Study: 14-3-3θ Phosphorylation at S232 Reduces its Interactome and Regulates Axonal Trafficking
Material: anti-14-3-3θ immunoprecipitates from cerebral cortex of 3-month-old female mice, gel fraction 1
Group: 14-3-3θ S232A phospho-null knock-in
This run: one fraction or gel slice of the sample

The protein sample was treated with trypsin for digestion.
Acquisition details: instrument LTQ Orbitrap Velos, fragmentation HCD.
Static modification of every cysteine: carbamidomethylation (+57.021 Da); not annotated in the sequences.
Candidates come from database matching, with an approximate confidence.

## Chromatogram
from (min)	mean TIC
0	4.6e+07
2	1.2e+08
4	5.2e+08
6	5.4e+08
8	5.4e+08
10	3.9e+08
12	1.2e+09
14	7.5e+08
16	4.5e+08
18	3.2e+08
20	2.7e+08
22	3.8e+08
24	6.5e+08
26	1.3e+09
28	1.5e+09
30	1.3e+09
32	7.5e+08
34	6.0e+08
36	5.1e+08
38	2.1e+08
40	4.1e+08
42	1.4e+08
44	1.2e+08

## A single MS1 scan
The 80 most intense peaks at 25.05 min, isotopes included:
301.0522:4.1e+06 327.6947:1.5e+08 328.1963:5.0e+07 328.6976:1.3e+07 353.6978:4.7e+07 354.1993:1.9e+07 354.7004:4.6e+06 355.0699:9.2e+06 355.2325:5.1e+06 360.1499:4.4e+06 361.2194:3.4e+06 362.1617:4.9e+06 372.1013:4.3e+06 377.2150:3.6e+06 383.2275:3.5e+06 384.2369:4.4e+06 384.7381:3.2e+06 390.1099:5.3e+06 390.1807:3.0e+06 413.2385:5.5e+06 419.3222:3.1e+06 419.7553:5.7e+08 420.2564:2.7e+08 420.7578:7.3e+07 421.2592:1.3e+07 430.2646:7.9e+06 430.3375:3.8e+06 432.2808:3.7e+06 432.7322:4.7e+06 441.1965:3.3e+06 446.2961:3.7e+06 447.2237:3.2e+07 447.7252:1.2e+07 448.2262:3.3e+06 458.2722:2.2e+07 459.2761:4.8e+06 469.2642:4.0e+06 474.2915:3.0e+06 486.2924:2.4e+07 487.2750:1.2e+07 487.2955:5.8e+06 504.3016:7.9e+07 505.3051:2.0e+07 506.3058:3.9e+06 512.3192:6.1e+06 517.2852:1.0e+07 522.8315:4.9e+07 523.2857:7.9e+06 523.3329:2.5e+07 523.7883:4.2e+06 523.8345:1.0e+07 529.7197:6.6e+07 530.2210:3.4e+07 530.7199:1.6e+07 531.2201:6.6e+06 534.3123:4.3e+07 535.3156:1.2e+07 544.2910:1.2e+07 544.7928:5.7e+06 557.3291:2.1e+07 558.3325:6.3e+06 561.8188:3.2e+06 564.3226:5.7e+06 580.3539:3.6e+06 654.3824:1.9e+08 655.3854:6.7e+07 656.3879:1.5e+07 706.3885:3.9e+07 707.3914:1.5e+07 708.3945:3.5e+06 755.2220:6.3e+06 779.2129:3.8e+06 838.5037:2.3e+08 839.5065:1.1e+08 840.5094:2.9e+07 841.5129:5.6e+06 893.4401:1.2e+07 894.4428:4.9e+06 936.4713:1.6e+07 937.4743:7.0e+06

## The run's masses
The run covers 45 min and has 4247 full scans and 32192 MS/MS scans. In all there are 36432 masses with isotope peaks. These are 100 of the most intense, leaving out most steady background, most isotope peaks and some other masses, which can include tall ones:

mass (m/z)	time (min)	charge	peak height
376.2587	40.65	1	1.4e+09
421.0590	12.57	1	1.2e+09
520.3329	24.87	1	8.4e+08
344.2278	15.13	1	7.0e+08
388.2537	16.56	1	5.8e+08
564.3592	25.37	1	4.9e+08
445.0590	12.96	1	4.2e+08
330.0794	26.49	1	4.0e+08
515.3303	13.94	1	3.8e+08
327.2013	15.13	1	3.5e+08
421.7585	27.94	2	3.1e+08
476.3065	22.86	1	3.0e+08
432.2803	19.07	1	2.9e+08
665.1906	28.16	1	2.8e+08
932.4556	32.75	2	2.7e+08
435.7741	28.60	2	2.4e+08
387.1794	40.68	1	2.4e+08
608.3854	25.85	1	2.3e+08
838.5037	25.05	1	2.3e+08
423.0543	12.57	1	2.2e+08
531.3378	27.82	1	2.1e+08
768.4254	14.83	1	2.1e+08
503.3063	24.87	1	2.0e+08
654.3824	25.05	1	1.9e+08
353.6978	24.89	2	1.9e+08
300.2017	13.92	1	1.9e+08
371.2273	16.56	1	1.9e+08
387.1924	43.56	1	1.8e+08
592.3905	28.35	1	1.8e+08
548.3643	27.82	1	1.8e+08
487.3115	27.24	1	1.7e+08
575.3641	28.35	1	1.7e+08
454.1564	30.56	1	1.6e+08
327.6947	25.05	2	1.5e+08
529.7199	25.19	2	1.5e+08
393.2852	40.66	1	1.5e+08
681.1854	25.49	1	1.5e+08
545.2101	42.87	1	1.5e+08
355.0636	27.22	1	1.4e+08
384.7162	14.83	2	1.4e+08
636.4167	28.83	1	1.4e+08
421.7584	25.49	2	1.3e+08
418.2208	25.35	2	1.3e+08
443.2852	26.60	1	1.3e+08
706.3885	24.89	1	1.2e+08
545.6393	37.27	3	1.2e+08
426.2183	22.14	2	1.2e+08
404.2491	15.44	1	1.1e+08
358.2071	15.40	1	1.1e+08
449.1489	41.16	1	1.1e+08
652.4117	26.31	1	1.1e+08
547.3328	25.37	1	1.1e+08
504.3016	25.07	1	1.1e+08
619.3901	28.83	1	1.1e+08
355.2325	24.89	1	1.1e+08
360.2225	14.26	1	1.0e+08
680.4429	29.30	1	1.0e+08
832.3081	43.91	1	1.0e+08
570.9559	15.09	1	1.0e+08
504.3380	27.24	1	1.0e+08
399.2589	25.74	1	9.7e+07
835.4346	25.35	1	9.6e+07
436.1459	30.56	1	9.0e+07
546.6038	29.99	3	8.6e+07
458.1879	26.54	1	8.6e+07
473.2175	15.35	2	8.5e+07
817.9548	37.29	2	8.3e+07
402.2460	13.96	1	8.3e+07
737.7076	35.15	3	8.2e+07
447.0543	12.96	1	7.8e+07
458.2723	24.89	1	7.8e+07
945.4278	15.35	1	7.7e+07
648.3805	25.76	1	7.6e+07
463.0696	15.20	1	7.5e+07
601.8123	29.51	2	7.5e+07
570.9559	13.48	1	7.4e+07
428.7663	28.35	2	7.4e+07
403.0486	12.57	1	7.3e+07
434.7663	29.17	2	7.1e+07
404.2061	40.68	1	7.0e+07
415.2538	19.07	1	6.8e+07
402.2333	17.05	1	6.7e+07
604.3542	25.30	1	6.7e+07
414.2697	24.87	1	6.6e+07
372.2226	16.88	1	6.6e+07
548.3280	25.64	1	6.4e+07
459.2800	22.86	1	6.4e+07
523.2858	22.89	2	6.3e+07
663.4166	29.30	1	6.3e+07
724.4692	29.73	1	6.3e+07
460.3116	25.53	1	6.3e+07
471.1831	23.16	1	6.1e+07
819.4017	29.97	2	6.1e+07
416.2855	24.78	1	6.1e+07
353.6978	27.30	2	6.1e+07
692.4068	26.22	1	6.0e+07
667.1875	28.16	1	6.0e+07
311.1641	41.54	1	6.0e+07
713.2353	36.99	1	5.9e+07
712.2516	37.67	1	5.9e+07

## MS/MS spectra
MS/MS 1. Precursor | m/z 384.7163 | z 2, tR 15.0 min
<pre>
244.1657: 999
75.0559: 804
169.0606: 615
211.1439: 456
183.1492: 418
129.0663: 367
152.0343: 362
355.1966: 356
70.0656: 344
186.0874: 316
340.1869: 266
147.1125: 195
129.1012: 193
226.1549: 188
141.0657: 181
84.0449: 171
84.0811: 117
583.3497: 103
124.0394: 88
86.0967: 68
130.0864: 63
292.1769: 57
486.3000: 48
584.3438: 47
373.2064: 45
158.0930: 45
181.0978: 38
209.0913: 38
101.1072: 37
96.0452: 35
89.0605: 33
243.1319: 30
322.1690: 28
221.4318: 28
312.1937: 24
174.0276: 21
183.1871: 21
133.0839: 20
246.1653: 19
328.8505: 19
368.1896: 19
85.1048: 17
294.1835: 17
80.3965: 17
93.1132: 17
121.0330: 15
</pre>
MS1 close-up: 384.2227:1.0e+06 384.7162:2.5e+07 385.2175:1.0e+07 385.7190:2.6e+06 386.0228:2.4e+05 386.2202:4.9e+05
Peptide: GQPLEPK 0.99
Marked peaks:
<pre>
244.1657: 999 y2
75.0559: 804 ?
169.0606: 615 b2-NH3
211.1439: 456 internal PL
183.1492: 418 internal PL-CO
129.0663: 367 ?
152.0343: 362 ?
355.1966: 356 y3-H2O
70.0656: 344 imm. P
186.0874: 316 b2
340.1869: 266 internal PLE
147.1125: 195 y1
129.1012: 193 y1-H2O
226.1549: 188 y2-H2O
141.0657: 181 ?
84.0449: 171 imm. E-H2O
84.0811: 117 imm. K-NH3
583.3497: 103 y5
124.0394: 88 ?
86.0967: 68 imm. L/I
130.0864: 63 y1-NH3
292.1769: 57 y5++
486.3000: 48 y4
584.3438: 47 ?
373.2064: 45 y3
158.0930: 45 a2
181.0978: 38 ?
209.0913: 38 ?
101.1072: 37 imm. K
96.0452: 35 ?
89.0605: 33 ?
243.1319: 30 internal LE
322.1690: 28 ?
221.4318: 28 ?
312.1937: 24 ?
174.0276: 21 ?
183.1871: 21 ?
133.0839: 20 ?
246.1653: 19 ?
328.8505: 19 ?
368.1896: 19 ?
85.1048: 17 ?
294.1835: 17 ?
80.3965: 17 ?
93.1132: 17 ?
121.0330: 15 ?
</pre>

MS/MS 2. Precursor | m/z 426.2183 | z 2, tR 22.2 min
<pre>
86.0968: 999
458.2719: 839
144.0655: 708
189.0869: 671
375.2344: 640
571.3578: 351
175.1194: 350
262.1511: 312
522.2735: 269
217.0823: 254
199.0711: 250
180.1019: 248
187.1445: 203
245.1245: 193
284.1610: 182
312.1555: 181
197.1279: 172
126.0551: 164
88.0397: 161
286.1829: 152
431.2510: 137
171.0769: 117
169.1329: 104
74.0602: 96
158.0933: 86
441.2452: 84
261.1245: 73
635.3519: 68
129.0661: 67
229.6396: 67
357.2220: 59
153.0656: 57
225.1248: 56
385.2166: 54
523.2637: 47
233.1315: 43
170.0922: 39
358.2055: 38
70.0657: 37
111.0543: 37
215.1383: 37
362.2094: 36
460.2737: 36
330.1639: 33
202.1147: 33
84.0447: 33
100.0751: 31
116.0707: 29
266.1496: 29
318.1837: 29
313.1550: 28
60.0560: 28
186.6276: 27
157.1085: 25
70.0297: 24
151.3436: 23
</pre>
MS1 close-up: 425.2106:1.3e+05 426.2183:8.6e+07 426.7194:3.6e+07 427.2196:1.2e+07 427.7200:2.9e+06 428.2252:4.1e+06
Peptide: DTLM[Oxidation]ISR 0.98
Marked peaks:
<pre>
86.0968: 999 imm. L/I
458.2719: 839 y4-CH4SO
144.0655: 708 ?
189.0869: 671 a2
375.2344: 640 y3
571.3578: 351 y5-CH4SO
175.1194: 350 y1
262.1511: 312 y2
522.2735: 269 y4
217.0823: 254 b2
199.0711: 250 b2-H2O
180.1019: 248 ?
187.1445: 203 internal TL-CO
245.1245: 193 y2-NH3
284.1610: 182 ?
312.1555: 181 b3-H2O
197.1279: 172 internal TL-H2O
126.0551: 164 ?
88.0397: 161 a1
286.1829: 152 y5-CH4SO++
431.2510: 137 ?
171.0769: 117 ?
169.1329: 104 ?
74.0602: 96 imm. T
158.0933: 86 y1-NH3
441.2452: 84 ?
261.1245: 73 ?
635.3519: 68 y5
129.0661: 67 ?
229.6396: 67 ?
357.2220: 59 y3-H2O
153.0656: 57 ?
225.1248: 56 ?
385.2166: 54 ?
523.2637: 47 ?
233.1315: 43 ?
170.0922: 39 ?
358.2055: 38 y3-NH3
70.0657: 37 ?
111.0543: 37 ?
215.1383: 37 internal TL
362.2094: 36 ?
460.2737: 36 ?
330.1639: 33 b3
202.1147: 33 ?
84.0447: 33 ?
100.0751: 31 ?
116.0707: 29 ?
266.1496: 29 ?
318.1837: 29 y5++
313.1550: 28 ?
60.0560: 28 ?
186.6276: 27 ?
157.1085: 25 y1-H2O
70.0297: 24 ?
151.3436: 23 ?
</pre>

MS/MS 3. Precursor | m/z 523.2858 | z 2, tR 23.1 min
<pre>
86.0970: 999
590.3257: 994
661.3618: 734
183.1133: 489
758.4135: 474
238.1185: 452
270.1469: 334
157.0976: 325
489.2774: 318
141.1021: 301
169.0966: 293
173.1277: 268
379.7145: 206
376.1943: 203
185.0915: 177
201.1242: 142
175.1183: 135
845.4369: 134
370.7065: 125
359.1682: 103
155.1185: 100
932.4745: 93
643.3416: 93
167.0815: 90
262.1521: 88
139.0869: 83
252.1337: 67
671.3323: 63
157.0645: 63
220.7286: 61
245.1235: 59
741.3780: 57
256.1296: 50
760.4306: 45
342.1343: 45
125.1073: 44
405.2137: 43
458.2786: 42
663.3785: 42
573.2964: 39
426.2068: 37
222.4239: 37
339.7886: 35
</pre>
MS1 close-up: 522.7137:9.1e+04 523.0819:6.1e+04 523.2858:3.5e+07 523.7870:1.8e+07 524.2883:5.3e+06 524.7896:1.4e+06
Peptide: LSSPATLNSR 0.99
Source protein: Trypsin (P00761, Sus scrofa), a common contaminant
Marked peaks:
<pre>
86.0970: 999 imm. L/I
590.3257: 994 y5
661.3618: 734 y6
183.1133: 489 b2-H2O
758.4135: 474 y7
238.1185: 452 internal SPA-H2O
270.1469: 334 b3-H2O
157.0976: 325 internal SP-CO
489.2774: 318 y4
141.1021: 301 internal PA-CO
169.0966: 293 internal PA
173.1277: 268 a2
379.7145: 206 y7++
376.1943: 203 y3
185.0915: 177 internal SP
201.1242: 142 b2
175.1183: 135 y1
845.4369: 134 y8
370.7065: 125 y7-H2O++
359.1682: 103 y3-NH3
155.1185: 100 ?
932.4745: 93 y9
643.3416: 93 y6-H2O
167.0815: 90 internal SP-H2O
262.1521: 88 y2
139.0869: 83 ?
252.1337: 67 ?
671.3323: 63 ?
157.0645: 63 ?
220.7286: 61 ?
245.1235: 59 y2-NH3
741.3780: 57 y7-NH3
256.1296: 50 internal SPA
760.4306: 45 ?
342.1343: 45 ?
125.1073: 44 ?
405.2137: 43 ?
458.2786: 42 ?
663.3785: 42 ?
573.2964: 39 y5-NH3
426.2068: 37 ?
222.4239: 37 ?
339.7886: 35 ?
</pre>

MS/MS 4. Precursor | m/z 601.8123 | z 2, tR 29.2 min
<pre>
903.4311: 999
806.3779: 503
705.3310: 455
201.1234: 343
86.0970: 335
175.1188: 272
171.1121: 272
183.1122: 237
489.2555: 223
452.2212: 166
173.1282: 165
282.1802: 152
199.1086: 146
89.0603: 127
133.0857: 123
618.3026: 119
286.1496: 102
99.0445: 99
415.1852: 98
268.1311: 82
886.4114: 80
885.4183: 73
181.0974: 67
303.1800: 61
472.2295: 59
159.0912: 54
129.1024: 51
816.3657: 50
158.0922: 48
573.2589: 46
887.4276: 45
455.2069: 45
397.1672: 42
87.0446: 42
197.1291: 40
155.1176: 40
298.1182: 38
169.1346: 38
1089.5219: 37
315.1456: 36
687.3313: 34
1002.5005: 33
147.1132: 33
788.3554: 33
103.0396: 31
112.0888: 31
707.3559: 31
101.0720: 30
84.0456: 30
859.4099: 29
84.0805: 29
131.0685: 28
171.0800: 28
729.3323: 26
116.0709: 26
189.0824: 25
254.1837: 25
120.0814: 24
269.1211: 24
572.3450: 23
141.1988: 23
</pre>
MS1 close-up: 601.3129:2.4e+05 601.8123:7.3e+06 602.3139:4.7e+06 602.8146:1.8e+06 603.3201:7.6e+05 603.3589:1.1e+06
Peptide: LSVPTSEWQR 0.99
Marked peaks:
<pre>
903.4311: 999 y7
806.3779: 503 y6
705.3310: 455 y5
201.1234: 343 b2
86.0970: 335 imm. L/I
175.1188: 272 y1
171.1121: 272 internal PT-CO
183.1122: 237 b2-H2O
489.2555: 223 y3
452.2212: 166 y7++
173.1282: 165 a2
282.1802: 152 b3-H2O
199.1086: 146 internal PT
89.0603: 127 ?
133.0857: 123 ?
618.3026: 119 y4
286.1496: 102 y2-NH3
99.0445: 99 ?
415.1852: 98 internal PTSE
268.1311: 82 ?
886.4114: 80 y7-NH3
885.4183: 73 y7-H2O
181.0974: 67 internal PT-H2O
303.1800: 61 y2
472.2295: 59 y3-NH3
159.0912: 54 imm. W
129.1024: 51 ?
816.3657: 50 ?
158.0922: 48 y1-NH3
573.2589: 46 ?
887.4276: 45 ?
455.2069: 45 ?
397.1672: 42 ?
87.0446: 42 ?
197.1291: 40 internal VP
155.1176: 40 ?
298.1182: 38 ?
169.1346: 38 internal VP-CO
1089.5219: 37 y9
315.1456: 36 internal WQ
687.3313: 34 ?
1002.5005: 33 y8
147.1132: 33 ?
788.3554: 33 ?
103.0396: 31 ?
112.0888: 31 ?
707.3559: 31 ?
101.0720: 30 imm. Q
84.0456: 30 imm. E-H2O
859.4099: 29 ?
84.0805: 29 ?
131.0685: 28 ?
171.0800: 28 ?
729.3323: 26 ?
116.0709: 26 ?
189.0824: 25 ?
254.1837: 25 ?
120.0814: 24 ?
269.1211: 24 ?
572.3450: 23 ?
141.1988: 23 ?
</pre>

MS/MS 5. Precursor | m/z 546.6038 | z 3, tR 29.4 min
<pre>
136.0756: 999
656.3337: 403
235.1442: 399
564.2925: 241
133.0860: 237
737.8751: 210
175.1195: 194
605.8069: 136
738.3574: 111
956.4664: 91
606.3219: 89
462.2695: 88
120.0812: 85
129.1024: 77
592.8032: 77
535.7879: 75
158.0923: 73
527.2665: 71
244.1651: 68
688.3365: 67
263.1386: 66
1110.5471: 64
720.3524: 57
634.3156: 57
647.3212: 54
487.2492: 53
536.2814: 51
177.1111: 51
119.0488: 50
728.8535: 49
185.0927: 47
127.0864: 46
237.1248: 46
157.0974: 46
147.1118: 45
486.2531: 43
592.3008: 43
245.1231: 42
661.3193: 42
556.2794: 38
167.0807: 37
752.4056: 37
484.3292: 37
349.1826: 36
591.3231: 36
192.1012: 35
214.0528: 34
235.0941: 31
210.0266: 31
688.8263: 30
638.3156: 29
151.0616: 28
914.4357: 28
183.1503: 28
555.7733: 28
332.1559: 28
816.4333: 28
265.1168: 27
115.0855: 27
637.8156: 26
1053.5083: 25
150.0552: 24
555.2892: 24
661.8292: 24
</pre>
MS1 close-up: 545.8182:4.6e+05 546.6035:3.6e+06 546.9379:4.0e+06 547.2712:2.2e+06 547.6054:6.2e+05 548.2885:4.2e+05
Peptide: VYTM[Oxidation]GPPREELSSR 0.99
Marked peaks:
<pre>
136.0756: 999 imm. Y
656.3337: 403 y12-CH4SO++
235.1442: 399 a2
564.2925: 241 y10++
133.0860: 237 ?
737.8751: 210 ?
175.1195: 194 y1
605.8069: 136 ?
738.3574: 111 ?
956.4664: 91 y8-NH3
606.3219: 89 ?
462.2695: 88 y4
120.0812: 85 ?
129.1024: 77 ?
592.8032: 77 ?
535.7879: 75 y9++
158.0923: 73 y1-NH3
527.2665: 71 y9-NH3++
244.1651: 68 ?
688.3365: 67 y12++
263.1386: 66 b2
1110.5471: 64 y10-NH3
720.3524: 57 y6
634.3156: 57 ?
647.3212: 54 ?
487.2492: 53 y8++
536.2814: 51 ?
177.1111: 51 ?
119.0488: 50 ?
728.8535: 49 ?
185.0927: 47 ?
127.0864: 46 ?
237.1248: 46 internal YT-CO
157.0974: 46 ?
147.1118: 45 ?
486.2531: 43 ?
592.3008: 43 ?
245.1231: 42 y2-NH3
661.3193: 42 ?
556.2794: 38 y10-NH3++ M+1
167.0807: 37 ?
752.4056: 37 ?
484.3292: 37 ?
349.1826: 36 y3
591.3231: 36 ?
192.1012: 35 ?
214.0528: 34 ?
235.0941: 31 ?
210.0266: 31 ?
688.8263: 30 b12++
638.3156: 29 y11++ M+1
151.0616: 28 ?
914.4357: 28 ?
183.1503: 28 ?
555.7733: 28 y10-NH3++
332.1559: 28 y3-NH3
816.4333: 28 ?
265.1168: 27 internal YT
115.0855: 27 ?
637.8156: 26 y11++
1053.5083: 25 ?
150.0552: 24 ?
555.2892: 24 y10-H2O++
661.8292: 24 ?
</pre>

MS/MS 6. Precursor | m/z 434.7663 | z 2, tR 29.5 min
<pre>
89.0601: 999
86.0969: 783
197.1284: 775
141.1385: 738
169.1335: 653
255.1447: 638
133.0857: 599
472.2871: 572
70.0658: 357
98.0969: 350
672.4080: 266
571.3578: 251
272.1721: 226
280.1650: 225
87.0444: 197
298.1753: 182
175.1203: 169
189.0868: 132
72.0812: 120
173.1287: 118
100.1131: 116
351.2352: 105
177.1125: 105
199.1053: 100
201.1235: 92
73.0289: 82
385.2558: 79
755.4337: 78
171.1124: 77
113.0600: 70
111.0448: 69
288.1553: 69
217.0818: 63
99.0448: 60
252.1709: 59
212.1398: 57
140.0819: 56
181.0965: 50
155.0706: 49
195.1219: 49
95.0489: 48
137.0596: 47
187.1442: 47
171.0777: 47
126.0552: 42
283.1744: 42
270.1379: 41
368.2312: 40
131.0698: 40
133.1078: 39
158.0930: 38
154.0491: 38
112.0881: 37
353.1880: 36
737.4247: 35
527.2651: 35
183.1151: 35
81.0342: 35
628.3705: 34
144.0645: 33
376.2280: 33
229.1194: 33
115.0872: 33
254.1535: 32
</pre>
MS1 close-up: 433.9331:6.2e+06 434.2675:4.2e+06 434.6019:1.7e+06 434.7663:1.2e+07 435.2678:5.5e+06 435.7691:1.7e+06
Peptide: LSPVISPR 0.90 / LSPVSIPR 0.05
The order of two neighbouring residues is in doubt.
Source protein: Phosphodiesterase (Pde4d, F6QFD1)
Marked peaks (first sequence):
<pre>
89.0601: 999 ?
86.0969: 783 imm. L/I
197.1284: 775 ?
141.1385: 738 ?
169.1335: 653 ?
255.1447: 638 y2-NH3
133.0857: 599 ?
472.2871: 572 y4
70.0658: 357 imm. P
98.0969: 350 ?
672.4080: 266 ?
571.3578: 251 y5
272.1721: 226 y2
280.1650: 225 b3-H2O
87.0444: 197 ?
298.1753: 182 b3
175.1203: 169 y1
189.0868: 132 ?
72.0812: 120 imm. V
173.1287: 118 a2
100.1131: 116 ?
351.2352: 105 ?
177.1125: 105 ?
199.1053: 100 ?
201.1235: 92 b2
73.0289: 82 ?
385.2558: 79 ?
755.4337: 78 y7
171.1124: 77 ?
113.0600: 70 ?
111.0448: 69 ?
288.1553: 69 ?
217.0818: 63 ?
99.0448: 60 ?
252.1709: 59 ?
212.1398: 57 ?
140.0819: 56 ?
181.0965: 50 ?
155.0706: 49 ?
195.1219: 49 ?
95.0489: 48 ?
137.0596: 47 ?
187.1442: 47 ?
171.0777: 47 ?
126.0552: 42 ?
283.1744: 42 ?
270.1379: 41 ?
368.2312: 40 ?
131.0698: 40 ?
133.1078: 39 ?
158.0930: 38 y1-NH3
154.0491: 38 ?
112.0881: 37 imm. R-NH3
353.1880: 36 ?
737.4247: 35 y7-H2O
527.2651: 35 ?
183.1151: 35 b2-H2O
81.0342: 35 ?
628.3705: 34 ?
144.0645: 33 ?
376.2280: 33 ?
229.1194: 33 ?
115.0872: 33 ?
254.1535: 32 ?
</pre>

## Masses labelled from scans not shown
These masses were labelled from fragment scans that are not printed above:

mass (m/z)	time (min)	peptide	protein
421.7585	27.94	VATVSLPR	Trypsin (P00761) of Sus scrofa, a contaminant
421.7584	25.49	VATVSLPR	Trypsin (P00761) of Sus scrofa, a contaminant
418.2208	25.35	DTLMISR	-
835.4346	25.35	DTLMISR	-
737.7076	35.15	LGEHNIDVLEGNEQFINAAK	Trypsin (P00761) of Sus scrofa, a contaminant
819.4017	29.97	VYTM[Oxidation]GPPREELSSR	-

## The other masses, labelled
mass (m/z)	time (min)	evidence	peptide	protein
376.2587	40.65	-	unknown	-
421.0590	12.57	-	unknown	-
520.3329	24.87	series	probably a PEG-type polymer or detergent, one of a series 44.026 Da apart in neutral mass	-
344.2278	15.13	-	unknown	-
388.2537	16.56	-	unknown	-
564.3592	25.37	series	probably a PEG-type polymer or detergent, one of a series 44.026 Da apart in neutral mass	-
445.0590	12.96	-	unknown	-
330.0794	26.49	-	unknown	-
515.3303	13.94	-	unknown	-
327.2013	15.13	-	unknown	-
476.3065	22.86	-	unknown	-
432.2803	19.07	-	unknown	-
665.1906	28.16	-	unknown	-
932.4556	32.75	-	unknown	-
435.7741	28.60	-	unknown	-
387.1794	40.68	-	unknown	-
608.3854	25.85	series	probably a PEG-type polymer or detergent, one of a series 44.026 Da apart in neutral mass	-
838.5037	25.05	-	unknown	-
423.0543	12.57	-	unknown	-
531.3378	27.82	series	probably a PEG-type polymer or detergent, one of a series 44.026 Da apart in neutral mass	-
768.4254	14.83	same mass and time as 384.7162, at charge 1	GQPLEPK	-
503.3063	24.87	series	probably a PEG-type polymer or detergent, one of a series 44.026 Da apart in neutral mass	-
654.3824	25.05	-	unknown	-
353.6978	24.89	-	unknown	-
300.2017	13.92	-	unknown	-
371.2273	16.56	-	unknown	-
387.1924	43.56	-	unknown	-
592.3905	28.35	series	probably a PEG-type polymer or detergent, one of a series 44.026 Da apart in neutral mass	-
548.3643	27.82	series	probably a PEG-type polymer or detergent, one of a series 44.026 Da apart in neutral mass	-
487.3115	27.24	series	probably a PEG-type polymer or detergent, one of a series 44.026 Da apart in neutral mass	-
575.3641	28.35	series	probably a PEG-type polymer or detergent, one of a series 44.026 Da apart in neutral mass	-
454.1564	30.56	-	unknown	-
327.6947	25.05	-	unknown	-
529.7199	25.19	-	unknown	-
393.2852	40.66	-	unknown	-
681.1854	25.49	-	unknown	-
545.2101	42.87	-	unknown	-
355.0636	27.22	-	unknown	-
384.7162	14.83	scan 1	GQPLEPK	-
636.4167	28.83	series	probably a PEG-type polymer or detergent, one of a series 44.026 Da apart in neutral mass	-
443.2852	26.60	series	probably a PEG-type polymer or detergent, one of a series 44.026 Da apart in neutral mass	-
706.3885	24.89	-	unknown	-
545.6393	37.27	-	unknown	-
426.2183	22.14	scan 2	DTLM[Oxidation]ISR	-
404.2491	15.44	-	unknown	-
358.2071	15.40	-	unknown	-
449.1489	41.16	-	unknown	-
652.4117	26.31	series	probably a PEG-type polymer or detergent, one of a series 44.026 Da apart in neutral mass	-
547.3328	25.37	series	probably a PEG-type polymer or detergent, one of a series 44.026 Da apart in neutral mass	-
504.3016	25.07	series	probably a PEG-type polymer or detergent, one of a series 44.026 Da apart in neutral mass	-
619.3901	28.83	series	probably a PEG-type polymer or detergent, one of a series 44.026 Da apart in neutral mass	-
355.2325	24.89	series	probably a PEG-type polymer or detergent, one of a series 44.026 Da apart in neutral mass	-
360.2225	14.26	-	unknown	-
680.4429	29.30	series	probably a PEG-type polymer or detergent, one of a series 44.026 Da apart in neutral mass	-
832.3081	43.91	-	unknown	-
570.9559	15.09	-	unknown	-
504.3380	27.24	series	probably a PEG-type polymer or detergent, one of a series 44.026 Da apart in neutral mass	-
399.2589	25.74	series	probably a PEG-type polymer or detergent, one of a series 44.026 Da apart in neutral mass	-
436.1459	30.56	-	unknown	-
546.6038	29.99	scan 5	VYTM[Oxidation]GPPREELSSR	-
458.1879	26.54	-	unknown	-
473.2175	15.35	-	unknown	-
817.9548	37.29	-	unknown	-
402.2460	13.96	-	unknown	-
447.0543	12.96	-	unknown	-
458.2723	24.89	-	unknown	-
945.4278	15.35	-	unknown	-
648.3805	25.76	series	probably a PEG-type polymer or detergent, one of a series 44.026 Da apart in neutral mass	-
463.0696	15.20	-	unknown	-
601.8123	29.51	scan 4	LSVPTSEWQR	-
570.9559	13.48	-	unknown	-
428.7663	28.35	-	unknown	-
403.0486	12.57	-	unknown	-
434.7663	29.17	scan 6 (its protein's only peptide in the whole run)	LSPVISPR	Pde4d (rests on one peptide)
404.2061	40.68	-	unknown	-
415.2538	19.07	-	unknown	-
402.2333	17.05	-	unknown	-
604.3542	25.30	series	probably a PEG-type polymer or detergent, one of a series 44.026 Da apart in neutral mass	-
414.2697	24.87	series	probably a PEG-type polymer or detergent, one of a series 44.026 Da apart in neutral mass	-
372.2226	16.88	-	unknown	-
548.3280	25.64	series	probably a PEG-type polymer or detergent, one of a series 44.026 Da apart in neutral mass	-
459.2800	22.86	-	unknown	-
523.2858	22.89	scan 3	LSSPATLNSR	Trypsin (P00761) of Sus scrofa, a contaminant
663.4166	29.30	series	probably a PEG-type polymer or detergent, one of a series 44.026 Da apart in neutral mass	-
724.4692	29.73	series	probably a PEG-type polymer or detergent, one of a series 44.026 Da apart in neutral mass	-
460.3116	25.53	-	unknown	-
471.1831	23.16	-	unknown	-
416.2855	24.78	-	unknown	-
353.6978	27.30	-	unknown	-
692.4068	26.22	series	probably a PEG-type polymer or detergent, one of a series 44.026 Da apart in neutral mass	-
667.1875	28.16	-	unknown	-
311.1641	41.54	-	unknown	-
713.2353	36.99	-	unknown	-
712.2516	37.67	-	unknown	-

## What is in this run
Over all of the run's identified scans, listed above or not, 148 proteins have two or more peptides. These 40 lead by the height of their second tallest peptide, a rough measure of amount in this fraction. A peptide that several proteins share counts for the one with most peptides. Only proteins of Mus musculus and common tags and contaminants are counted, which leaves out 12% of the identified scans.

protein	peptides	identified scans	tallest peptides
Trypsin (P00761, Sus scrofa), a common contaminant	16	120	3.1e+08 1.0e+08 8.2e+07
Keratin, type I cytoskeletal 10 (KRT10, P13645, Homo sapiens), a common contaminant	32	167	9.6e+07 3.0e+07 1.6e+07
Keratin, type II cytoskeletal 1 (KRT1, P04264, Homo sapiens), a common contaminant	48	205	3.8e+07 2.0e+07 1.7e+07
SRC kinase signaling inhibitor 1 (Srcin1, Q9QWI6)	79	270	1.4e+07 1.3e+07 4.6e+06
Keratin, type II cytoskeletal 2 epidermal (KRT2, P35908, Homo sapiens), a common contaminant	34	122	1.6e+07 8.9e+06 5.1e+06
Sodium/potassium-transporting ATPase subunit alpha-3 (Atp1a3, Q6PIC6)	30	104	8.5e+06 7.1e+06 3.9e+06
Keratin, type I cytoskeletal 9 (KRT9, P35527, Homo sapiens), a common contaminant	25	80	7.6e+06 7.1e+06 6.8e+06
Heat shock cognate 71 kDa protein (Hspa8, P63017)	26	104	6.0e+06 4.6e+06 3.3e+06
Calcium/calmodulin-dependent protein kinase type II subunit alpha (Camk2a, P11798)	15	51	7.1e+06 4.1e+06 3.6e+06
14-3-3 protein theta (Ywhaq, P68254)	6	19	4.0e+06 3.3e+06 3.0e+06
Immunoglobulin heavy constant gamma 2B (Ighg2b, P01867)	5	16	4.0e+06 3.0e+06 1.2e+06
Leucine-rich glioma-inactivated protein 1 (Lgi1, Q9JIA1)	12	35	3.5e+06 2.9e+06 2.8e+06
Spectrin alpha chain, non-erythrocytic 1 (Sptan1, P16546)	70	173	2.9e+06 2.7e+06 2.7e+06
Dihydropyrimidinase-related protein 2 (Dpysl2, O08553)	21	69	3.1e+06 2.6e+06 1.8e+06
Disintegrin and metalloproteinase domain-containing protein 22 (Adam22, Q9R1V6)	18	58	5.4e+06 2.5e+06 2.3e+06
Neurofilament light polypeptide (Nefl, P08551)	24	48	2.7e+06 2.5e+06 2.0e+06
Spectrin beta chain, non-erythrocytic 1 (Sptbn1, Q62261)	51	105	2.0e+07 2.3e+06 2.0e+06
Myosin-10 (Myh10, Q61879)	55	124	2.9e+06 2.2e+06 2.2e+06
Excitatory amino acid transporter 2 (Slc1a2, P43006)	3	11	2.3e+06 2.2e+06 4.8e+05
Clathrin heavy chain 1 (Cltc, Q68FD5)	29	75	4.2e+06 2.1e+06 2.1e+06
Microtubule-associated protein 2 (Map2, P20357)	12	24	2.1e+06 2.0e+06 1.5e+06
V-type proton ATPase 116 kDa subunit a 1 (Atp6v0a1, Q9Z1G4)	11	22	2.1e+06 2.0e+06 1.4e+06
Sodium/potassium-transporting ATPase subunit alpha-1 (Atp1a1, Q8VDN2)	10	17	2.5e+06 2.0e+06 9.7e+05
Ras/Rap GTPase-activating protein SynGAP (Syngap1, F6SEU4)	18	30	2.0e+06 1.7e+06 1.5e+06
Serine/threonine-protein kinase DCLK1 (Dclk1, Q9JLM8)	8	14	2.4e+06 1.7e+06 9.4e+05
Neurofilament medium polypeptide (Nefm, P08553)	16	33	4.3e+06 1.6e+06 1.3e+06
Serine/threonine-protein kinase MARK1 (Mark1, Q8VHJ5)	16	31	4.0e+06 1.6e+06 1.4e+06
SLIT-ROBO Rho GTPase-activating protein 2 (Srgap2, Q91Z67)	9	18	4.0e+06 1.5e+06 7.2e+05
SRC kinase signaling inhibitor 1 (Srcin1, A0A571BDG0)	2	8	2.7e+06 1.5e+06
AP-2 complex subunit alpha-1 (Ap2a1, P17426)	14	23	2.6e+06 1.4e+06 1.3e+06
Cytoplasmic FMR1-interacting protein 2 (Cyfip2, Q5SQX6)	13	23	5.6e+06 1.4e+06 7.9e+05
Ubiquitin-ribosomal protein eS31 fusion protein (Rps27a, P62983) (or a close relative)	3	8	2.6e+06 1.4e+06 4.6e+05
Tubulin alpha-1A chain (Tuba1a, P68369) (or a close relative)	5	13	1.6e+06 1.3e+06 5.5e+05
14-3-3 protein zeta/delta (Ywhaz, P63101)	4	8	1.6e+06 1.3e+06 9.8e+05
Spectrin beta chain (Sptbn2, Q68FG2)	22	37	1.4e+06 1.2e+06 8.5e+05
Catenin beta-1 (Ctnnb1, Q02248)	10	28	1.5e+06 1.2e+06 1.1e+06
SLIT-ROBO Rho GTPase-activating protein 3 (Srgap3, Q812A2)	15	22	2.0e+06 1.2e+06 9.1e+05
Ankyrin-2 (Ank2, Q8C8R3)	12	20	1.8e+06 1.2e+06 1.0e+06
Protein kinase C gamma type (Prkcg, P63318)	8	15	1.3e+06 1.2e+06 1.1e+06
Myelin proteolipid protein (Plp1, P60202)	3	5	1.5e+06 1.2e+06 1.0e+06